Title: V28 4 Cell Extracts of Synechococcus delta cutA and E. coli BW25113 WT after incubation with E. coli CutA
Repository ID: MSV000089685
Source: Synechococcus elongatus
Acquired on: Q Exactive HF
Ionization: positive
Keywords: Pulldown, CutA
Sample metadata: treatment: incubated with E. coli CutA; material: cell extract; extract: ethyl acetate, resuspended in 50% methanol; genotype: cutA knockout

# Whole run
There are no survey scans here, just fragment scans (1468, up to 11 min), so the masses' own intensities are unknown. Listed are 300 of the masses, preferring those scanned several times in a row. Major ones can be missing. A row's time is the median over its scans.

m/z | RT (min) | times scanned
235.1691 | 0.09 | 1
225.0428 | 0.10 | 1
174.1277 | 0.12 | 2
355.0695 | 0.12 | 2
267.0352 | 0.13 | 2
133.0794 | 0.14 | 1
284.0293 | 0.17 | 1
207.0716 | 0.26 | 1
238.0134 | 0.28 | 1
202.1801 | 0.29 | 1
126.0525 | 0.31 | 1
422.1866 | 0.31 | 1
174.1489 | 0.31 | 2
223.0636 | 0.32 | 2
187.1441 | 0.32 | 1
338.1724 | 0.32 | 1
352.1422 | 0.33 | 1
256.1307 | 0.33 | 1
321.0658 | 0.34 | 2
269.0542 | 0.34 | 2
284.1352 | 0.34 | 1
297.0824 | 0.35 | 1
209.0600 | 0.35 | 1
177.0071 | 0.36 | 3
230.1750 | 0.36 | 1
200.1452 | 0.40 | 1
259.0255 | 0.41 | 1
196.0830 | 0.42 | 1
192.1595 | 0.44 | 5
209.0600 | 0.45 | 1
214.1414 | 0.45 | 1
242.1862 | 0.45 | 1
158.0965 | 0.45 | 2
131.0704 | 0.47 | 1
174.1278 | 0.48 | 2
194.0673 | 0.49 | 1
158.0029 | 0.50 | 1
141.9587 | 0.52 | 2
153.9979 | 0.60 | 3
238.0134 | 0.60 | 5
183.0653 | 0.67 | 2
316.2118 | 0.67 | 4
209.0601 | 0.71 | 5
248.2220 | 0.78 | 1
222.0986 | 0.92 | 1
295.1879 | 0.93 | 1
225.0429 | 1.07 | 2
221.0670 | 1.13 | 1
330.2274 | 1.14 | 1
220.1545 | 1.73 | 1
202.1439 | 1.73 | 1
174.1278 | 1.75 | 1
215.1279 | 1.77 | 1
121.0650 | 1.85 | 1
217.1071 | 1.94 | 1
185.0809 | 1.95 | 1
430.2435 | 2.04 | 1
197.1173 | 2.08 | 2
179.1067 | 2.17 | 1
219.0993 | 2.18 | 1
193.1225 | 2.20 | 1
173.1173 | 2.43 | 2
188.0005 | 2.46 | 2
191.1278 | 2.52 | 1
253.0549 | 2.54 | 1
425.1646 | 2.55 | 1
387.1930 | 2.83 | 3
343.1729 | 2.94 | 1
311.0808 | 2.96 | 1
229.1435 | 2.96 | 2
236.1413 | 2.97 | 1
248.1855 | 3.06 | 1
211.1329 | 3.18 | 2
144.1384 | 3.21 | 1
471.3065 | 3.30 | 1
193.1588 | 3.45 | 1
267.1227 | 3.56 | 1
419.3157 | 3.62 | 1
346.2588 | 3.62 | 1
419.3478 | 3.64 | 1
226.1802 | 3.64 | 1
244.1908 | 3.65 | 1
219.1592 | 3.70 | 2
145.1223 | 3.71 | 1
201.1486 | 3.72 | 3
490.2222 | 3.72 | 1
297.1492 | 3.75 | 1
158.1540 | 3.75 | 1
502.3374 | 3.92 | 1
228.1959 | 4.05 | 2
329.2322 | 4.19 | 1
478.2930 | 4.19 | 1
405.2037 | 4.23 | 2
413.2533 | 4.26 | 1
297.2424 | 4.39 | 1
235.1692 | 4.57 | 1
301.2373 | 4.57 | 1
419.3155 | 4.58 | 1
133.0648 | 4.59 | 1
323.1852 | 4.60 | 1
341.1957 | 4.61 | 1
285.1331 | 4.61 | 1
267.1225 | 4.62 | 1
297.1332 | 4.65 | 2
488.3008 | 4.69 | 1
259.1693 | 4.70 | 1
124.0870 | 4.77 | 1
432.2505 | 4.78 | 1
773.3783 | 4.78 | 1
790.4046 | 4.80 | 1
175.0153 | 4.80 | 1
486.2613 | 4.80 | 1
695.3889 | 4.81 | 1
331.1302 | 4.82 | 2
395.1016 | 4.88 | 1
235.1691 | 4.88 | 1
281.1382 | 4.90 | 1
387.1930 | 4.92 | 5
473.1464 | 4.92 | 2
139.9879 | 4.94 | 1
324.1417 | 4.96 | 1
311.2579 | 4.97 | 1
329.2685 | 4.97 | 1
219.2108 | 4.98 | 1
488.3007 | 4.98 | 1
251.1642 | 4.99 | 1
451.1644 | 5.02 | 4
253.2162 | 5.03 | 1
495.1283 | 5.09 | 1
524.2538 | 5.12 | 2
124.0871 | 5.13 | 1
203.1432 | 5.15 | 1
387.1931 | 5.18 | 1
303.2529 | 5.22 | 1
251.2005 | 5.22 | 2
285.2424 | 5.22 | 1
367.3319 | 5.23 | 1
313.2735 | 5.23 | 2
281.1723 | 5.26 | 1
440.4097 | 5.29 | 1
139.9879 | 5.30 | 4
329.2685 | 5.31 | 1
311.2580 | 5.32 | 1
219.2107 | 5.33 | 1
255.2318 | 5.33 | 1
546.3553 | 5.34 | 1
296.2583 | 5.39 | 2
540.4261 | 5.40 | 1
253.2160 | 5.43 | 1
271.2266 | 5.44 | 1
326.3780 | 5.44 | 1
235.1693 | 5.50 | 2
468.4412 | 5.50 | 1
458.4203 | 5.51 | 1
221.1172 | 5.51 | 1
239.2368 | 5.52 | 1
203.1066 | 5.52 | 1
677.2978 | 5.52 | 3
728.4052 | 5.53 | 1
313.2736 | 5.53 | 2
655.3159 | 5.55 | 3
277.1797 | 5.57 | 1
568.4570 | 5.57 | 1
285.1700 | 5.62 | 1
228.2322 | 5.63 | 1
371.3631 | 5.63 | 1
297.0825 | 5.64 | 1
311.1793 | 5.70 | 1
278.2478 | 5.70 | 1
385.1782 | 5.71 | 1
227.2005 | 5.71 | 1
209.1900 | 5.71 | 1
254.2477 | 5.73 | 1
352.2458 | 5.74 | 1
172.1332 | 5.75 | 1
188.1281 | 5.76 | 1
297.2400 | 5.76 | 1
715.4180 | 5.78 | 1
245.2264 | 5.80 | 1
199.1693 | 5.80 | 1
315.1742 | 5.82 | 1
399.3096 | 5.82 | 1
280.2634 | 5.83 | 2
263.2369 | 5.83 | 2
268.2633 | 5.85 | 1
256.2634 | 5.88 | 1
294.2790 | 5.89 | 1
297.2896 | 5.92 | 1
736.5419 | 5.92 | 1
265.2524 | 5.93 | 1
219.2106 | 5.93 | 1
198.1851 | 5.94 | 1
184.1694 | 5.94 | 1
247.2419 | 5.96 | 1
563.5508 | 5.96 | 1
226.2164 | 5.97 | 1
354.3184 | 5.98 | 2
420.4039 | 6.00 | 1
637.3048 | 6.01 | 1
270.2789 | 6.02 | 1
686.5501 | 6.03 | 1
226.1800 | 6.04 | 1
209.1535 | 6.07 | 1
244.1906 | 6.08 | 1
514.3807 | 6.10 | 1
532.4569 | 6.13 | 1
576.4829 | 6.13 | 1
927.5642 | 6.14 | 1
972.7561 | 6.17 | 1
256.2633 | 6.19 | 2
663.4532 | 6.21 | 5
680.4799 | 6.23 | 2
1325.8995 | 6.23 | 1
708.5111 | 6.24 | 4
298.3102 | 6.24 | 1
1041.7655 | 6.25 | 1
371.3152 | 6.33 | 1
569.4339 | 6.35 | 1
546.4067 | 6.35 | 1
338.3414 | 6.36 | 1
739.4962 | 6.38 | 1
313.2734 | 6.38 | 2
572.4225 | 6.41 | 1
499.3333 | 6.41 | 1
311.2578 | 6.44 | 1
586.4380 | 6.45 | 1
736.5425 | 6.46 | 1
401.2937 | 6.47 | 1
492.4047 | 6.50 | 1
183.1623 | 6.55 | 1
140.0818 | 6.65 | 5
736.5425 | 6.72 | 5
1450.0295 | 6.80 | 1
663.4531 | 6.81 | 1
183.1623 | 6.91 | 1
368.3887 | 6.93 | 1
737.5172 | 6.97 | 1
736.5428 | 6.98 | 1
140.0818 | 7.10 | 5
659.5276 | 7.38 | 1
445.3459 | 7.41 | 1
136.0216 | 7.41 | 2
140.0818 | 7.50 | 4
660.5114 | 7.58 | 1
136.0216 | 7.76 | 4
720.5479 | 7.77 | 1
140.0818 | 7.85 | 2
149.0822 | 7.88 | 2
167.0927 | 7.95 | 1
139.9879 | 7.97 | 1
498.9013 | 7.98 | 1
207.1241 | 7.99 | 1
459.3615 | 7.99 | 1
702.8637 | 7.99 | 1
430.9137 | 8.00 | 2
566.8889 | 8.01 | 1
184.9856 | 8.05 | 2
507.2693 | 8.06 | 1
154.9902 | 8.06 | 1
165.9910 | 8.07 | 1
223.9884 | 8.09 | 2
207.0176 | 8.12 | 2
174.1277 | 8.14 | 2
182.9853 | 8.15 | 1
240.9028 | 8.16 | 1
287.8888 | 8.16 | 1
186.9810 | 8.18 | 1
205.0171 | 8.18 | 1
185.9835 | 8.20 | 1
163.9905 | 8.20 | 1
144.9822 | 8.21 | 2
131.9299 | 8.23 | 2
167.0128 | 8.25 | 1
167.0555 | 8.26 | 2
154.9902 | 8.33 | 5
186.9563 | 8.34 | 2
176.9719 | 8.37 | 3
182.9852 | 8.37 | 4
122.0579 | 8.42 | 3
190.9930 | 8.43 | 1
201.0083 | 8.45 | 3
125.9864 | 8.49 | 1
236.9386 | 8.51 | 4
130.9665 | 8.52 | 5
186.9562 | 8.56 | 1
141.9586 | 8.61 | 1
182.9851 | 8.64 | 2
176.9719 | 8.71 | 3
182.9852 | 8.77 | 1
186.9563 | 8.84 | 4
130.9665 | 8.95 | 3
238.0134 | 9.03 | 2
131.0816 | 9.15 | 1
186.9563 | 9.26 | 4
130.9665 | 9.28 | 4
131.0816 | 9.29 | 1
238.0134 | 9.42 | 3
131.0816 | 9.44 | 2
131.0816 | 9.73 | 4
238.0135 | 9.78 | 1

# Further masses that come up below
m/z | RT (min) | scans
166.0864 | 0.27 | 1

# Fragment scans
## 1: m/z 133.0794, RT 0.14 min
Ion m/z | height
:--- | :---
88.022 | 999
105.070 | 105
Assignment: Likely Tetramethylthiourea, CN(C)C(=S)N(C)C (C5H12N2S, [M+H]+). Class: Thioureas.
Possible structures for C5H12N2S [M+H]+ (probability):
Tetramethylthiourea, CN(C)C(=S)N(C)C (0.74)
something else (0.26)
Annotated peaks:
m/z 88.022 C3H6NS+ (C2H7N lost)

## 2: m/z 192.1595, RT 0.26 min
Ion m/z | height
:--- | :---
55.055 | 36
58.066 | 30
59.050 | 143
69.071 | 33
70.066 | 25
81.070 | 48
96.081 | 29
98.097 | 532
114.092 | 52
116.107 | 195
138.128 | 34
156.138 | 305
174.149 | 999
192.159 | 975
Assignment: [M+H]+, C9H21NO3, OC(C)CN(CC(C)O)CC(C)O, Triisopropanolamine [level 2].
Annotated peaks:
m/z 59.050 C3H7O+
m/z 81.070 C6H9+
m/z 96.081 C6H10N+
m/z 98.097 C6H12N+
m/z 114.092 C6H12NO+
m/z 116.107 C6H14NO+ (C3H8O2 lost)
m/z 138.128 C9H16N+ (3 H2O lost)
m/z 156.138 C9H18NO+ (2 H2O lost)
m/z 174.149 C9H20NO2+ (H2O lost)
m/z 192.159 precursor

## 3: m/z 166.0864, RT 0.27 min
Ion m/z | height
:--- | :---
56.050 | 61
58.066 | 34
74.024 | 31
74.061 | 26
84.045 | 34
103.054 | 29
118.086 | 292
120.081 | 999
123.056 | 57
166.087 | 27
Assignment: Likely Phenylalanine, NC(Cc1ccccc1)C(=O)O (C9H11NO2, [M+H]+).
Possible structures for C9H11NO2 [M+H]+ (probability):
Phenylalanine, NC(Cc1ccccc1)C(=O)O (0.74)
something else (0.26)
Annotated peaks:
m/z 56.050 C3H6N+
m/z 120.081 C8H10N+ phenylalanine immonium
m/z 166.087 precursor

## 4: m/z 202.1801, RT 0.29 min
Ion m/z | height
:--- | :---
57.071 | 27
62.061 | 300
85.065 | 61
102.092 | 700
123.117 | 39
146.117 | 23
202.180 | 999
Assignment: 4-Hydroxy-1-(2-hydroxyethyl)-2,2,6,6-tetramethylpiperidine, C11H23NO2, [M+H]+, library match (level 2). SMILES CC1(C)CC(O)CC(C)(C)N1CCO.
Annotated peaks:
m/z 62.061 C2H8NO+
m/z 85.065 C5H9O+
m/z 102.092 C5H12NO+
m/z 123.117 C9H15+
m/z 146.117 C7H16NO2+ (C4H8 lost)
m/z 202.180 precursor

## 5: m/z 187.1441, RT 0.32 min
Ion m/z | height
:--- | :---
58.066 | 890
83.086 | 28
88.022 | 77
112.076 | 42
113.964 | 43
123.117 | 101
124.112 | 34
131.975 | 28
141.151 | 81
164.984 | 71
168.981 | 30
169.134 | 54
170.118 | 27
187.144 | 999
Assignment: [M+H]+ of C9H18N2O2; best candidate, uncertain: 2,2,6,6-tetramethyl-4-nitropiperidine, CC1(C)CC([N+](=O)[O-])CC(C)(C)N1.
Possible structures for C9H18N2O2 [M+H]+ (probability):
2,2,6,6-tetramethyl-4-nitropiperidine, CC1(C)CC([N+](=O)[O-])CC(C)(C)N1 (0.59)
something else (0.41)
Annotated peaks:
m/z 58.066 C3H8N+
m/z 112.076 C6H10NO+ (C3H9NO lost)
m/z 169.134 C9H17N2O+ (H2O lost)
m/z 187.144 precursor

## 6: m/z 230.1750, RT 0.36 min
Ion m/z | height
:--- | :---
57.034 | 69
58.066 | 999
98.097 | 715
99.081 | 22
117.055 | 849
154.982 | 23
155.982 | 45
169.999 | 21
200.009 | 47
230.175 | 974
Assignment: [M+H]+ of C12H23NO3; best candidate, uncertain: CC1(C)CC2(CC(C)(C)N1)OCC(CO)O2.
Possible structures for C12H23NO3 [M+H]+ (probability):
CC1(C)CC2(CC(C)(C)N1)OCC(CO)O2 (0.70)
8,8,10,10-tetramethyl-1,5-dioxa-9-azaspiro[5.5]undecan-3-ol, CC1(C)CC2(CC(C)(C)N1)OCC(O)CO2 (0.07)
something else (0.23)
Annotated peaks:
m/z 57.034 C3H5O+
m/z 58.066 C3H8N+
m/z 98.097 C6H12N+
m/z 117.055 C5H9O3+
m/z 230.175 precursor

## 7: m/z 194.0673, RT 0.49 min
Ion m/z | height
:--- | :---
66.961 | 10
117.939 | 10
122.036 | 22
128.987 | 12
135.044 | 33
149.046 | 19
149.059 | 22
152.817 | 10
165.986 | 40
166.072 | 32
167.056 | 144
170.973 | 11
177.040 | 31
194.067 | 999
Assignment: [M+H]+ of C7H7N5O2; best candidate, uncertain: 6-(hydroxymethyl)-2-imino-1H-pteridin-4-ol, N=c1nc(O)c2nc(CO)cnc2[nH]1. Class: Pteridines and derivatives. A better scan would help confirm this.
Possible structures for C7H7N5O2 [M+H]+ (probability):
6-(hydroxymethyl)-2-imino-1H-pteridin-4-ol, N=c1nc(O)c2nc(CO)cnc2[nH]1 (0.57)
something else (0.43)
Annotated peaks:
m/z 122.036 C5H4N3O+ (C2H4N2O lost)
m/z 149.046 C6H5N4O+ (CH3NO lost)
m/z 166.072 C6H8N5O+ (CO lost)
m/z 167.056 C6H7N4O2+ (HCN lost)
m/z 177.040 C7H5N4O2+ (NH3 lost)
m/z 194.067 precursor

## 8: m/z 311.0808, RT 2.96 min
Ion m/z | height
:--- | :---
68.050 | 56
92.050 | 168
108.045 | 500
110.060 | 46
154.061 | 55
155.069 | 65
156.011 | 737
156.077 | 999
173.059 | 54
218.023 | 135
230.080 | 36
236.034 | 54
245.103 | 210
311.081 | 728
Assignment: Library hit: Sulfadimethoxine; C12H14N4O4S; [M+H]+; COc1cc(NS(=O)(=O)c2ccc(N)cc2)nc(OC)n1. The isomer Sulfadoxine (COc1ncnc(NS(=O)(=O)c2ccc(N)cc2)c1OC) fits about as well. Compound class: Benzenoids > Benzene and substituted derivatives.
Annotated peaks:
m/z 68.050 C4H6N+
m/z 92.050 C6H6N+
m/z 108.045 C6H6NO+
m/z 110.060 C6H8NO+
m/z 154.061 C6H8N3O2+
m/z 156.011 C6H6NO2S+
m/z 156.077 C6H10N3O2+
m/z 218.023 C6H8N3O4S+ (C6H7N lost)
m/z 245.103 C12H13N4O2+ (H2O2S lost)
m/z 311.081 precursor

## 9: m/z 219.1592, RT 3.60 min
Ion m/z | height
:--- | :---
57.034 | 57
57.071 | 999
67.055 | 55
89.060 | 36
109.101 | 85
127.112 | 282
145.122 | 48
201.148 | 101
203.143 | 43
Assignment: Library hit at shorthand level: MG 8:0 | C11H22O4 | [M+H]+. (monoacylglycerol).
Annotated peaks:
m/z 57.034 C3H5O+
m/z 57.071 C4H9+
m/z 67.055 C5H7+
m/z 89.060 C4H9O2+
m/z 109.101 C8H13+
m/z 127.112 C8H15O+ (C3H8O3 lost)
m/z 145.122 C8H17O2+ (C3H6O2 lost)
m/z 201.148 C11H21O3+ (H2O lost)

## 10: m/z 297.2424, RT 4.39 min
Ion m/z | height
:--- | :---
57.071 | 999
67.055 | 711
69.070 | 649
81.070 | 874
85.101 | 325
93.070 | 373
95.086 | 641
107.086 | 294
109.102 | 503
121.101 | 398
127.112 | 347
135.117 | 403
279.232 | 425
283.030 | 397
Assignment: Tentatively the lipid FA 18:1;O2 (C18H34O4, [M+H-H2O]+).
Annotated peaks:
m/z 57.071 C4H9+
m/z 67.055 C5H7+
m/z 69.070 C5H9+
m/z 81.070 C6H9+
m/z 85.101 C6H13+
m/z 93.070 C7H9+
m/z 95.086 C7H11+
m/z 107.086 C8H11+
m/z 109.102 C8H13+
m/z 121.101 C9H13+
m/z 127.112 C8H15O+
m/z 135.117 C10H15+
m/z 279.232 C18H31O2+ (H2O lost)

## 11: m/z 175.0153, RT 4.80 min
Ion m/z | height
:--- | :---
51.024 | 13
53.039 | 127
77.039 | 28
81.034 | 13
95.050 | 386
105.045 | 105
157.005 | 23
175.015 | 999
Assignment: [M+H]+, C6H7O4P, O=P(O)(O)Oc1ccccc1, Phenylphosphoric acid [level 2].
Annotated peaks:
m/z 53.039 C4H5+
m/z 77.039 C6H5+ phenyl
m/z 95.050 C6H7O+ (piece *Oc1ccccc1)
m/z 157.005 C6H6O3P+ (H2O lost)
m/z 175.015 precursor

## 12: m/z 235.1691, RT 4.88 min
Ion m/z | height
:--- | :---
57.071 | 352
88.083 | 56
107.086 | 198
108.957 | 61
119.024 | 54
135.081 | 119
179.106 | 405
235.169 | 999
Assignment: [M+H]+ of C15H22O2; best candidate, uncertain: 3,5-Ditert-butyl-4-hydroxybenzaldehyde, CC(C)(C)c1cc(C=O)cc(C(C)(C)C)c1O.
Possible structures for C15H22O2 [M+H]+ (probability):
3,5-Ditert-butyl-4-hydroxybenzaldehyde, CC(C)(C)c1cc(C=O)cc(C(C)(C)C)c1O (0.63)
3,5-Di-tert-butylsalicylaldehyde, CC(C)(C)c1cc(C=O)c(O)c(C(C)(C)C)c1 (0.06)
something else (0.31)
Annotated peaks:
m/z 57.071 C4H9+
m/z 107.086 C8H11+
m/z 135.081 C9H11O+
m/z 179.106 C11H15O2+ (C4H8 lost)
m/z 235.169 precursor

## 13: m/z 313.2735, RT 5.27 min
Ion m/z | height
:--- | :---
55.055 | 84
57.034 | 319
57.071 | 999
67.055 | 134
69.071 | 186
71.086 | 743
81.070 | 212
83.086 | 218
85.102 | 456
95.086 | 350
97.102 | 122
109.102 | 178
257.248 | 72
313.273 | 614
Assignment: Tentatively the lipid MG 16:0 (C19H38O4, [M+H-H2O]+).
Annotated peaks:
m/z 55.055 C4H7+
m/z 57.034 C3H5O+
m/z 57.071 C4H9+
m/z 67.055 C5H7+
m/z 69.071 C5H9+
m/z 71.086 C5H11+
m/z 81.070 C6H9+
m/z 83.086 C6H11+
m/z 85.102 C6H13+
m/z 95.086 C7H11+
m/z 97.102 C7H13+
m/z 109.102 C8H13+
m/z 257.248 C16H33O2+ (C3H4O lost)
m/z 313.273 precursor

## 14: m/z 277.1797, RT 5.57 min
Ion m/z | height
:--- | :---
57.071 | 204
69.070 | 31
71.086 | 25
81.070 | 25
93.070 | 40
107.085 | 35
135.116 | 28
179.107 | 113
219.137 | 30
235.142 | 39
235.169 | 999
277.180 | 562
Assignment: Tentatively (2,6-ditert-butyl-4-formylphenyl) acetate, CC(=O)Oc1c(C(C)(C)C)cc(C=O)cc1C(C)(C)C or a related isomer (C17H24O3, [M+H]+).
Possible structures for C17H24O3 [M+H]+ (probability):
(2,6-ditert-butyl-4-formylphenyl) acetate, CC(=O)Oc1c(C(C)(C)C)cc(C=O)cc1C(C)(C)C (0.24)
(2,4-ditert-butyl-6-formylphenyl) acetate, CC(=O)Oc1c(C=O)cc(C(C)(C)C)cc1C(C)(C)C (0.05)
(3,6-ditert-butyl-2-formylphenyl) acetate, CC(=O)Oc1c(C(C)(C)C)ccc(C(C)(C)C)c1C=O (0.03)
CC(=O)OC=C1C=C(C(C)(C)C)C(=O)C(C(C)(C)C)=C1 (0.03)
something else (0.65)
Annotated peaks:
m/z 57.071 C4H9+
m/z 179.107 C11H15O2+ (C6H10O lost)
m/z 235.169 C15H23O2+ (C2H2O lost)
m/z 277.180 precursor

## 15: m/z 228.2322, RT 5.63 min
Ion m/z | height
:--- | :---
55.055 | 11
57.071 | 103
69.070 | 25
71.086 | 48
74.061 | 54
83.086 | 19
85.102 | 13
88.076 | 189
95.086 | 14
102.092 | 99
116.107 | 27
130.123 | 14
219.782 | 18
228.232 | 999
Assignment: Tetradecanamide, CCCCCCCCCCCCCC(N)=O or a close isomer (C14H29NO, [M+H]+). Class: Fatty Acyls.
Annotated peaks:
m/z 55.055 C4H7+
m/z 57.071 C4H9+
m/z 69.070 C5H9+
m/z 71.086 C5H11+
m/z 74.061 C3H8NO+
m/z 83.086 C6H11+
m/z 85.102 C6H13+
m/z 88.076 C4H10NO+
m/z 95.086 C7H11+
m/z 102.092 C5H12NO+
m/z 116.107 C6H14NO+
m/z 130.123 C7H16NO+ (C7H14 lost)
m/z 228.232 precursor

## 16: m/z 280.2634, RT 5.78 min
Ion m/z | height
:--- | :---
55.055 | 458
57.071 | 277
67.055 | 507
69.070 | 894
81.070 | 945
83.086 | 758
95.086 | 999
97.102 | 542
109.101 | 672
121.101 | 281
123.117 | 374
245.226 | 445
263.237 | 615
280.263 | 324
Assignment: Tentatively the lipid FA 18:2 amide (C18H33NO, [M+H]+).
Annotated peaks:
m/z 55.055 C4H7+
m/z 57.071 C4H9+
m/z 67.055 C5H7+
m/z 69.070 C5H9+
m/z 81.070 C6H9+
m/z 83.086 C6H11+
m/z 95.086 C7H11+
m/z 97.102 C7H13+
m/z 109.101 C8H13+
m/z 121.101 C9H13+
m/z 123.117 C9H15+
m/z 245.226 C18H29+ (H2O + NH3 lost)
m/z 263.237 C18H31O+ (NH3 lost)
m/z 280.263 precursor

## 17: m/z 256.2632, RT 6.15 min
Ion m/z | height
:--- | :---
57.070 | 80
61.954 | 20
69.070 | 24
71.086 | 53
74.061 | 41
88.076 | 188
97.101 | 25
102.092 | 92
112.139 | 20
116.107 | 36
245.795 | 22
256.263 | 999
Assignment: C16H33NO, seen as [M+H]+. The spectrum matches Palmitamide, CCCCCCCCCCCCCCCC(N)=O (MSI level 2). Chain, branch and double-bond positions are not determined.
Annotated peaks:
m/z 57.070 C4H9+
m/z 69.070 C5H9+
m/z 71.086 C5H11+
m/z 74.061 C3H8NO+
m/z 88.076 C4H10NO+
m/z 97.101 C7H13+
m/z 102.092 C5H12NO+
m/z 116.107 C6H14NO+
m/z 256.263 precursor

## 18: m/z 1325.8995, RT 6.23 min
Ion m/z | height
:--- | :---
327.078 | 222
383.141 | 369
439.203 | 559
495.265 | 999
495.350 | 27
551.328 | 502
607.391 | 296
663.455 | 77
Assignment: [2M+H]+ of C42H63O4P; best candidate, uncertain: Tris(2,4-di-tert-butylphenyl)phosphate, CC(C)(C)c1ccc(OP(=O)(Oc2ccc(C(C)(C)C)cc2C(C)(C)C)Oc2ccc(C(C)(C)C)cc2C(C)(C)C)c(C(C)(C)C)c1. Another ion of the same compound would help confirm this.
Annotated peaks:
m/z 327.078 C18H16O4P+
m/z 383.141 C22H24O4P+
m/z 439.203 C19H37O7P2+
m/z 495.265 C23H45O7P2+

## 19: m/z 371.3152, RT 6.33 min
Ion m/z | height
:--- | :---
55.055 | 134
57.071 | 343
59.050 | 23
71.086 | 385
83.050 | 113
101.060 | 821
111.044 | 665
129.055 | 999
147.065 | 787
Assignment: Putatively Di(2-ethylhexyl) adipate (C22H42O4, [M+H]+): CCCCC(CC)COC(=O)CCCCC(=O)OCC(CC)CCCC No standard was run, so an isomer is possible. (Lipids and lipid-like molecules > Fatty Acyls).
Annotated peaks:
m/z 55.055 C4H7+
m/z 57.071 C4H9+ (piece *CCCC)
m/z 71.086 C5H11+
m/z 83.050 C5H7O+
m/z 101.060 C5H9O2+
m/z 111.044 C6H7O2+
m/z 129.055 C6H9O3+
m/z 147.065 C6H11O4+

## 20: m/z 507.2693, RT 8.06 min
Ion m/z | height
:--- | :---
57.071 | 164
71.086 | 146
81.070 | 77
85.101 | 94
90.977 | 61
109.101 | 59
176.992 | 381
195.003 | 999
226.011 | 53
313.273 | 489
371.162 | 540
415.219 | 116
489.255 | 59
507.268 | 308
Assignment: Likely the lipid LPG 16:0 (C22H45O9P, [M+Na]+).
Annotated peaks:
m/z 57.071 C4H9+
m/z 71.086 C5H11+
m/z 81.070 C6H9+
m/z 85.101 C6H13+
m/z 109.101 C8H13+
m/z 176.992 C3H7NaO5P+
m/z 195.003 C3H9NaO6P+
m/z 507.268 precursor

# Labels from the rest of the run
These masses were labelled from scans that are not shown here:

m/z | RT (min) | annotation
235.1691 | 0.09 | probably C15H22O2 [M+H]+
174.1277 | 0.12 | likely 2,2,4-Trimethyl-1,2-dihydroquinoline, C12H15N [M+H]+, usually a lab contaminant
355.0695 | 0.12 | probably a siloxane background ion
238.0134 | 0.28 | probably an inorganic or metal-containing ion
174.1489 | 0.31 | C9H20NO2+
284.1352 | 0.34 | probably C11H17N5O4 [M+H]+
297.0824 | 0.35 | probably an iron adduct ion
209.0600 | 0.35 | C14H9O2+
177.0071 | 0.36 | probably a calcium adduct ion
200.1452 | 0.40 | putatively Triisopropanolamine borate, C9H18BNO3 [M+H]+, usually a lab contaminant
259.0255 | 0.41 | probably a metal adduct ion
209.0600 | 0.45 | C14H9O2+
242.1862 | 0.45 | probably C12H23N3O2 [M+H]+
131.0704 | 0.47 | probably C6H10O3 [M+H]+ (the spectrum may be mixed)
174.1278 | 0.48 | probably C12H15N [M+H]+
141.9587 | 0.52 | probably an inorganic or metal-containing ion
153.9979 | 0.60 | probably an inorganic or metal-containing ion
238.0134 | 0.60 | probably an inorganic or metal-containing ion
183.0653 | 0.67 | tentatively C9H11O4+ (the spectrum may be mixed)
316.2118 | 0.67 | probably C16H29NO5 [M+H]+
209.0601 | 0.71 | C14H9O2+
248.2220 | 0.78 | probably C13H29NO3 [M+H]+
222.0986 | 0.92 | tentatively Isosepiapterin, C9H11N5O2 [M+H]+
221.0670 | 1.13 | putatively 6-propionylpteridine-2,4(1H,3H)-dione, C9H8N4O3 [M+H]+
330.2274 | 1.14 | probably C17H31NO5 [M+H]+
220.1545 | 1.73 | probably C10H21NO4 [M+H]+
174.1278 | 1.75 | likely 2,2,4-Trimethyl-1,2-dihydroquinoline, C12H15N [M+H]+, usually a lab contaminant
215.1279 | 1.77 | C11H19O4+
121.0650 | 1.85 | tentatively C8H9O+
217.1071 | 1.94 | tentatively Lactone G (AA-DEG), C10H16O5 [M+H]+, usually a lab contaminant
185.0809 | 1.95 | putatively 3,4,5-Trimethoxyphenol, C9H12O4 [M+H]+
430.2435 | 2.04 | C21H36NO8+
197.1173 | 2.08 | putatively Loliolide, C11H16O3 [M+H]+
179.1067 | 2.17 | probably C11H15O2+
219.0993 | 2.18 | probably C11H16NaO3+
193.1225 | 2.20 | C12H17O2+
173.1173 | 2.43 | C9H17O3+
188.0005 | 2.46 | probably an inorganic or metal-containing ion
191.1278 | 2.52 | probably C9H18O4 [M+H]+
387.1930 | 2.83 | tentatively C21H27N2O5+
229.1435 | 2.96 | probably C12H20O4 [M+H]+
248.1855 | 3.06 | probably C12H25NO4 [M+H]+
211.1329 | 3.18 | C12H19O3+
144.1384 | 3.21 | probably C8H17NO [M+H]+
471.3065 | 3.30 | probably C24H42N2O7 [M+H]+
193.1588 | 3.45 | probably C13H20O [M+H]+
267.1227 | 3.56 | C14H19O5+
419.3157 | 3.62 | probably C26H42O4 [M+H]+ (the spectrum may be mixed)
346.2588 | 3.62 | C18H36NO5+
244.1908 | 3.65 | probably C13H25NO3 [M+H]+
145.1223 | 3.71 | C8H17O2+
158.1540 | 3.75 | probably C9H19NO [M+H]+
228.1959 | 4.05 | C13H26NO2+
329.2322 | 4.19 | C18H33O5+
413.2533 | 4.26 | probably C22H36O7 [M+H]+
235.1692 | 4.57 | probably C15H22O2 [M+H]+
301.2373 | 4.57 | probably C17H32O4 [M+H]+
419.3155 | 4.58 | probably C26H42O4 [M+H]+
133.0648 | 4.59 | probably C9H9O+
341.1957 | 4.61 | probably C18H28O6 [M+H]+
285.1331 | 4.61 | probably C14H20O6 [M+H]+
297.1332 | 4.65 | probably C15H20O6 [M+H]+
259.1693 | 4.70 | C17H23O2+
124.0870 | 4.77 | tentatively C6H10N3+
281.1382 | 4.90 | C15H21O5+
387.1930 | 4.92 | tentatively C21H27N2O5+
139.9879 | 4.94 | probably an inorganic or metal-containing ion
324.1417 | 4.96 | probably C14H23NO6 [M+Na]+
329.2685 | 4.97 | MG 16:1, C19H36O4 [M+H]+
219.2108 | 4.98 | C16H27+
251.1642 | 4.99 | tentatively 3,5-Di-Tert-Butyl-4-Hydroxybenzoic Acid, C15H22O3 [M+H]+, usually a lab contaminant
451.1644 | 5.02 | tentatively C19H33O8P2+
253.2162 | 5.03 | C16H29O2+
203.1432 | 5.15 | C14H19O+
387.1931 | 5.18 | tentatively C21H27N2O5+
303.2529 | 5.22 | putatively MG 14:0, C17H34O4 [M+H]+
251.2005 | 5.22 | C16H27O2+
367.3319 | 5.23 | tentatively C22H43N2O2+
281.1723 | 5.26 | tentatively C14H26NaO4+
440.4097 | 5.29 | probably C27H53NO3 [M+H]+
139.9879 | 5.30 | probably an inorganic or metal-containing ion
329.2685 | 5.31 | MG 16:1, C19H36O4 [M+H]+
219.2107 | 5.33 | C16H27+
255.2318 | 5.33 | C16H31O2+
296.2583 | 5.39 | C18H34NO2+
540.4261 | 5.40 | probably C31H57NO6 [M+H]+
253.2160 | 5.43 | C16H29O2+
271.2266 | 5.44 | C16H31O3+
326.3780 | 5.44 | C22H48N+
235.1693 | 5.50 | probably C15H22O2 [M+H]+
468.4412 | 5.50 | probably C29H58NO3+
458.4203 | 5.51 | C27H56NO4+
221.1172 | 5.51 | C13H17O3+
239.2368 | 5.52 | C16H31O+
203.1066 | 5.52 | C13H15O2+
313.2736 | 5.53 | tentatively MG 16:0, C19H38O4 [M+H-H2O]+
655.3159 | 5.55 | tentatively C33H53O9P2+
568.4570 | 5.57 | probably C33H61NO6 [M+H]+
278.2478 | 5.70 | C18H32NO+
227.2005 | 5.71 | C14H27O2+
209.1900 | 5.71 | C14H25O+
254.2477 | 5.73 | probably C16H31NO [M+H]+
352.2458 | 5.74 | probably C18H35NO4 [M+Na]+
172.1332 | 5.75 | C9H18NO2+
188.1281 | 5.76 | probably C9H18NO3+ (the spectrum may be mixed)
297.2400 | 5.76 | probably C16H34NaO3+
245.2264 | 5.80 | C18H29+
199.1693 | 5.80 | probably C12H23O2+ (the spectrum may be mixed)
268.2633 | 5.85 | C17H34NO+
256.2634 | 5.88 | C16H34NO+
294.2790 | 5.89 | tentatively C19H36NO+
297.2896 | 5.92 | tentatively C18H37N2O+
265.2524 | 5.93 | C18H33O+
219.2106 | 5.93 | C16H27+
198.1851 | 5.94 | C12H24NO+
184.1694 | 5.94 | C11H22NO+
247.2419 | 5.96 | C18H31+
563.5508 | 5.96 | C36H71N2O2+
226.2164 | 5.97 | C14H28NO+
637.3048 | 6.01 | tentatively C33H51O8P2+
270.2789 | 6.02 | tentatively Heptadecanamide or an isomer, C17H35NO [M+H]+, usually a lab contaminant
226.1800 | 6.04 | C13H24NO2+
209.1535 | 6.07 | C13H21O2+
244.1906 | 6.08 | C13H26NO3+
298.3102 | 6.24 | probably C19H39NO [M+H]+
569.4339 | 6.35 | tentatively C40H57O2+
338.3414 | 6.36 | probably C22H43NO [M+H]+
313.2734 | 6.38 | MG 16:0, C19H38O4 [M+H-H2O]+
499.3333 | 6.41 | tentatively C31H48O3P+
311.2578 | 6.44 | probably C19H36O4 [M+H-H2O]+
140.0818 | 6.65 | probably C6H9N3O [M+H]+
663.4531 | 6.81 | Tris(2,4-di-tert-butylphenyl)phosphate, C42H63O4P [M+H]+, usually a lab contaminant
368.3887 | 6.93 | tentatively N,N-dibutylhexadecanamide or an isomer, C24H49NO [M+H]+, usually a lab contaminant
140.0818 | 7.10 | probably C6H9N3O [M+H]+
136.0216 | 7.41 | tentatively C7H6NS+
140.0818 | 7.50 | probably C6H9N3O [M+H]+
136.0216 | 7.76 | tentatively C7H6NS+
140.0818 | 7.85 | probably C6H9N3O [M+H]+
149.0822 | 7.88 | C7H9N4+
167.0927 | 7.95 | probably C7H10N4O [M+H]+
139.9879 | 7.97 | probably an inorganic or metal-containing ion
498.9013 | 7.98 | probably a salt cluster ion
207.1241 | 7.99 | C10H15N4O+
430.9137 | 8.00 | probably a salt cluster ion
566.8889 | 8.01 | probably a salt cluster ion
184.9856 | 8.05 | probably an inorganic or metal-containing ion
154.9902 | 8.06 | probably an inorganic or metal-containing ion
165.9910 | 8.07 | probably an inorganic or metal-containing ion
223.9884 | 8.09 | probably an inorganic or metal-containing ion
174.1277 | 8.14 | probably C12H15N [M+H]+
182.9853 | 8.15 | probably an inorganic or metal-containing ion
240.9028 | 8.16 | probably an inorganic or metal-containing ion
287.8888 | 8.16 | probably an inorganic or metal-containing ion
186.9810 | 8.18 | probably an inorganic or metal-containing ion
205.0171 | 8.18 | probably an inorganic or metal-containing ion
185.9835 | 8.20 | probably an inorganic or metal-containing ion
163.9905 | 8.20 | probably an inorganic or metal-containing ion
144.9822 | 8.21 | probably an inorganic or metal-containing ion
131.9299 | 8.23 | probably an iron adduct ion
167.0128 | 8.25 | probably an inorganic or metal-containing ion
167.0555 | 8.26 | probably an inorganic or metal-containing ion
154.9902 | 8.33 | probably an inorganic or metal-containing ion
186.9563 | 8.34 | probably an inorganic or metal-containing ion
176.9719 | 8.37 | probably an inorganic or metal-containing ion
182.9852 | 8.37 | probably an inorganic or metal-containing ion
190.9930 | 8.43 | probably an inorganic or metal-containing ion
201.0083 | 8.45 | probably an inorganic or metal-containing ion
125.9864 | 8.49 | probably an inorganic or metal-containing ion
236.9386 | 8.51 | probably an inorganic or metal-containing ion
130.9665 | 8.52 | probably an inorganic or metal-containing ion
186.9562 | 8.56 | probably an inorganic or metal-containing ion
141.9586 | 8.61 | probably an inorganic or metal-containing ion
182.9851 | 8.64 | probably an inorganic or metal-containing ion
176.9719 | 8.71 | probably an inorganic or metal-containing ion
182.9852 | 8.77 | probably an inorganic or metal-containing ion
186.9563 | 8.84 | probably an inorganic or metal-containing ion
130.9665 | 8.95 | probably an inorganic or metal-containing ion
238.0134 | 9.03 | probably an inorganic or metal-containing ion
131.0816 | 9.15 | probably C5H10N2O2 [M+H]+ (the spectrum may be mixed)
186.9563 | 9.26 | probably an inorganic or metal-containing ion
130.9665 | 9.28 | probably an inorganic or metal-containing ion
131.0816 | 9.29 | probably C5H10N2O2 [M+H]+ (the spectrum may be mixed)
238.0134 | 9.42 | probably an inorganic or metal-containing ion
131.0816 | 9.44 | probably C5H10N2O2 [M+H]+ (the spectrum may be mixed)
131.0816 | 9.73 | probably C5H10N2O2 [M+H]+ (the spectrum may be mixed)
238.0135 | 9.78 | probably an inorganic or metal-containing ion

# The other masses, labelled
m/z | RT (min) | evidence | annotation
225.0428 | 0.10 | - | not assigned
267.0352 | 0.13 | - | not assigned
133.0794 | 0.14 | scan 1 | likely Tetramethylthiourea, C5H12N2S [M+H]+, usually a lab contaminant
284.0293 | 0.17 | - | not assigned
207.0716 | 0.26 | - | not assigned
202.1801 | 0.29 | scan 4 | putatively 4-Hydroxy-1-(2-hydroxyethyl)-2,2,6,6-tetramethylpiperidine, C11H23NO2 [M+H]+, usually a lab contaminant
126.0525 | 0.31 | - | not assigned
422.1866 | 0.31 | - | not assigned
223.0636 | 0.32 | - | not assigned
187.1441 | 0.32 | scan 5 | tentatively 2,2,6,6-tetramethyl-4-nitropiperidine, C9H18N2O2 [M+H]+, usually a lab contaminant
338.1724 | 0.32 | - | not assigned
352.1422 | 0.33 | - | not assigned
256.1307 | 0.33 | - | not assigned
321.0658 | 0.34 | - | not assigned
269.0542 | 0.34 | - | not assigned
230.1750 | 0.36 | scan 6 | tentatively CC1(C)CC2(CC(C)(C)N1)OCC(CO)O2, C12H23NO3 [M+H]+
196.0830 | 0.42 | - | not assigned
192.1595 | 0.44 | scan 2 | putatively Triisopropanolamine, C9H21NO3 [M+H]+, usually a lab contaminant
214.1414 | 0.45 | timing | probably [M+Na]+ of the molecule that gives 192.1595 (putatively Triisopropanolamine), usually a lab contaminant
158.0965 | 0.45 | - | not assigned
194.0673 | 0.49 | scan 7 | tentatively 6-(hydroxymethyl)-2-imino-1H-pteridin-4-ol, C7H7N5O2 [M+H]+
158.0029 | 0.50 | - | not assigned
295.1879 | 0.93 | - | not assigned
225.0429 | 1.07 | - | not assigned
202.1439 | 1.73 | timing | probably [M+H-H2O]+ of the molecule that gives 220.1545 (C10H21NO4)
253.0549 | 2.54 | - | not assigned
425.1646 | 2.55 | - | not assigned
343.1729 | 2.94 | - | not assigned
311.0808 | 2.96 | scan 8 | putatively Sulfadimethoxine or an isomer, C12H14N4O4S [M+H]+, often an added standard
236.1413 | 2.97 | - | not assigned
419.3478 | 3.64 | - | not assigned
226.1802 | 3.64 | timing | probably [M+H-H2O]+ of the molecule that gives 244.1908 (C13H25NO3)
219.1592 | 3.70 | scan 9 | putatively MG 8:0, C11H22O4 [M+H]+
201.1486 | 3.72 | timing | probably [M+H-H2O]+ of the molecule that gives 219.1592 (putatively MG 8:0)
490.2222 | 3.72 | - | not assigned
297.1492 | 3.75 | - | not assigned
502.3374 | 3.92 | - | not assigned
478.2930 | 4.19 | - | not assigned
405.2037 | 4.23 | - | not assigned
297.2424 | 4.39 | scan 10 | tentatively FA 18:1;O2, C18H34O4 [M+H-H2O]+
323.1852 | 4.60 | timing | probably [M+H-H2O]+ of the molecule that gives 341.1957 (C18H28O6)
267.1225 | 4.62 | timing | probably [M+H-H2O]+ of the molecule that gives 285.1331 (C14H20O6)
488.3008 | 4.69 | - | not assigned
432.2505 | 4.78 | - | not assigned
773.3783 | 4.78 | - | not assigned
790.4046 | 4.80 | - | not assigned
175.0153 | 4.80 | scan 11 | putatively Phenylphosphoric acid, C6H7O4P [M+H]+
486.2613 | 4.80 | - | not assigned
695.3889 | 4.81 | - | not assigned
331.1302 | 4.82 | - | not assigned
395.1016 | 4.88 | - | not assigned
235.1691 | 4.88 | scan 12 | tentatively 3,5-Ditert-butyl-4-hydroxybenzaldehyde, C15H22O2 [M+H]+, usually a lab contaminant
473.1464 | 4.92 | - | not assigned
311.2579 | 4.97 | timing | probably [M+H-H2O]+ of the molecule that gives 329.2685 (MG 16:1)
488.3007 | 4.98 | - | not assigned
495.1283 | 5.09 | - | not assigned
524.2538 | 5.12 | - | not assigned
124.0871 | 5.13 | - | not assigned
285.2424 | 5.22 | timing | probably [M+H-H2O]+ of the molecule that gives 303.2529 (putatively MG 14:0)
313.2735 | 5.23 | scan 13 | tentatively MG 16:0, C19H38O4 [M+H-H2O]+
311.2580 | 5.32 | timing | probably [M+H-H2O]+ of the molecule that gives 329.2685 (MG 16:1)
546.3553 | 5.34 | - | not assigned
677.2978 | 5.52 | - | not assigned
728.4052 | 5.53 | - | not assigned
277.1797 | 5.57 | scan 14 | tentatively (2,6-ditert-butyl-4-formylphenyl) acetate or an isomer, C17H24O3 [M+H]+, usually a lab contaminant
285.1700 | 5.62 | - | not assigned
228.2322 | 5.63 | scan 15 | Tetradecanamide or an isomer, C14H29NO [M+H]+, usually a lab contaminant
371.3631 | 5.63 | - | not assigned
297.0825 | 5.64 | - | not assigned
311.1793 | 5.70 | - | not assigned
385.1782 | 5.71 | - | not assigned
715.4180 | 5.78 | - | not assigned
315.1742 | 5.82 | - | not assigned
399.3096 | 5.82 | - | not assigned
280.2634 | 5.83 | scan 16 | tentatively FA 18:2 amide, C18H33NO [M+H]+
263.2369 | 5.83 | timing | probably [M+H-NH3]+ of the molecule that gives 280.2634 (tentatively FA 18:2 amide)
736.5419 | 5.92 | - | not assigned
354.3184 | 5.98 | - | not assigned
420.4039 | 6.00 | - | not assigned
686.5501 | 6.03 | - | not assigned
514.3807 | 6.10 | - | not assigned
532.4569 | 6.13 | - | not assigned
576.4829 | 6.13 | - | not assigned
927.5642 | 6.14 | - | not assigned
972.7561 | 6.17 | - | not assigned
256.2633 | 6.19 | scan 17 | putatively Palmitamide or an isomer, C16H33NO [M+H]+, usually a lab contaminant
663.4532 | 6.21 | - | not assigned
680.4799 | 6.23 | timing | probably [M+NH4]+ of the molecule that gives 1325.8995 (tentatively Tris(2,4-di-tert-butylphenyl)phosphate), usually a lab contaminant
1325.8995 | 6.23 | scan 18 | tentatively Tris(2,4-di-tert-butylphenyl)phosphate, C42H63O4P [2M+H]+, usually a lab contaminant
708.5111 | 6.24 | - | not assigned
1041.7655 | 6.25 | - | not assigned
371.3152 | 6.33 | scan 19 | putatively Di(2-ethylhexyl) adipate, C22H42O4 [M+H]+, usually a lab contaminant
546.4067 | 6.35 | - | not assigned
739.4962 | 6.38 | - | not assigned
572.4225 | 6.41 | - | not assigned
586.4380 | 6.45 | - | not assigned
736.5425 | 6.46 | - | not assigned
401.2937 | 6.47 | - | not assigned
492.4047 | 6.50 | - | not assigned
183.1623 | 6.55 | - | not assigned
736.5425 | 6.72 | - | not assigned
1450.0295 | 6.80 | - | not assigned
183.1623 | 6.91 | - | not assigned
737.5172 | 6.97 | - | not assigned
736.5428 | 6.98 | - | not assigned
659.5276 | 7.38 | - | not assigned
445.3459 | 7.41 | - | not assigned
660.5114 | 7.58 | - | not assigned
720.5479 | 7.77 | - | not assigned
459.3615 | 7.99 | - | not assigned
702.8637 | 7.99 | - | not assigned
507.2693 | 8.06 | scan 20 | likely LPG 16:0, C22H45O9P [M+Na]+
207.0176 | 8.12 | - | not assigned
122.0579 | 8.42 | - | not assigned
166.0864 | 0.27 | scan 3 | likely Phenylalanine, C9H11NO2 [M+H]+

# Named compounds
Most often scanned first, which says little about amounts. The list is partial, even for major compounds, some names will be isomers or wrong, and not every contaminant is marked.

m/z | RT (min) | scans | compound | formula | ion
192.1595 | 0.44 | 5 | putatively Triisopropanolamine, usually a lab contaminant | C9H21NO3 | [M+H]+
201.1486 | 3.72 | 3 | putatively MG 8:0 | C11H22O4 | probably [M+H-H2O]+
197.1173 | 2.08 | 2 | putatively Loliolide | C11H16O3 | [M+H]+
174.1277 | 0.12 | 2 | likely 2,2,4-Trimethyl-1,2-dihydroquinoline, usually a lab contaminant | C12H15N | [M+H]+
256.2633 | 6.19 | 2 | putatively Palmitamide or an isomer, usually a lab contaminant | C16H33NO | [M+H]+
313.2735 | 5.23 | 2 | tentatively MG 16:0 | C19H38O4 | [M+H-H2O]+
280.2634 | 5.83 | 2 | tentatively FA 18:2 amide | C18H33NO | [M+H]+
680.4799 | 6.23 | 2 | tentatively Tris(2,4-di-tert-butylphenyl)phosphate, usually a lab contaminant | C42H63O4P | probably [M+NH4]+
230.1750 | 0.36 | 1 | tentatively CC1(C)CC2(CC(C)(C)N1)OCC(CO)O2 | C12H23NO3 | [M+H]+
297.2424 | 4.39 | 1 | tentatively FA 18:1;O2 | C18H34O4 | [M+H-H2O]+
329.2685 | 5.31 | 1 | MG 16:1 | C19H36O4 | [M+H]+
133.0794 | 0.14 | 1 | likely Tetramethylthiourea, usually a lab contaminant | C5H12N2S | [M+H]+
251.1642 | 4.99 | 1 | tentatively 3,5-Di-Tert-Butyl-4-Hydroxybenzoic Acid, usually a lab contaminant | C15H22O3 | [M+H]+
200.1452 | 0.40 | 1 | putatively Triisopropanolamine borate, usually a lab contaminant | C9H18BNO3 | [M+H]+
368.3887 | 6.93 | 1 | tentatively N,N-dibutylhexadecanamide or an isomer, usually a lab contaminant | C24H49NO | [M+H]+
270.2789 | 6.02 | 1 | tentatively Heptadecanamide or an isomer, usually a lab contaminant | C17H35NO | [M+H]+
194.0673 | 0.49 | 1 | tentatively 6-(hydroxymethyl)-2-imino-1H-pteridin-4-ol | C7H7N5O2 | [M+H]+
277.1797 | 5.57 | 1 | tentatively (2,6-ditert-butyl-4-formylphenyl) acetate or an isomer, usually a lab contaminant | C17H24O3 | [M+H]+
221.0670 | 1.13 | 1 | putatively 6-propionylpteridine-2,4(1H,3H)-dione | C9H8N4O3 | [M+H]+
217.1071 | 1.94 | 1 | tentatively Lactone G (AA-DEG), usually a lab contaminant | C10H16O5 | [M+H]+
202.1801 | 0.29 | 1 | putatively 4-Hydroxy-1-(2-hydroxyethyl)-2,2,6,6-tetramethylpiperidine, usually a lab contaminant | C11H23NO2 | [M+H]+
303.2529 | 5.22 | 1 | putatively MG 14:0 | C17H34O4 | [M+H]+
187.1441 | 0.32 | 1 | tentatively 2,2,6,6-tetramethyl-4-nitropiperidine, usually a lab contaminant | C9H18N2O2 | [M+H]+
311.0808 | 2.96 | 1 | putatively Sulfadimethoxine or an isomer, often an added standard | C12H14N4O4S | [M+H]+
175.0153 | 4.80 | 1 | putatively Phenylphosphoric acid | C6H7O4P | [M+H]+
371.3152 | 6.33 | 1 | putatively Di(2-ethylhexyl) adipate, usually a lab contaminant | C22H42O4 | [M+H]+
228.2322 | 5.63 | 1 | Tetradecanamide or an isomer, usually a lab contaminant | C14H29NO | [M+H]+
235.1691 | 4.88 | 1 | tentatively 3,5-Ditert-butyl-4-hydroxybenzaldehyde, usually a lab contaminant | C15H22O2 | [M+H]+
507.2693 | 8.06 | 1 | likely LPG 16:0 | C22H45O9P | [M+Na]+
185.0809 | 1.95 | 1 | putatively 3,4,5-Trimethoxyphenol | C9H12O4 | [M+H]+
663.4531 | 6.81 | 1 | Tris(2,4-di-tert-butylphenyl)phosphate, usually a lab contaminant | C42H63O4P | [M+H]+
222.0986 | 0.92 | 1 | tentatively Isosepiapterin | C9H11N5O2 | [M+H]+
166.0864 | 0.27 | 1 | likely Phenylalanine | C9H11NO2 | [M+H]+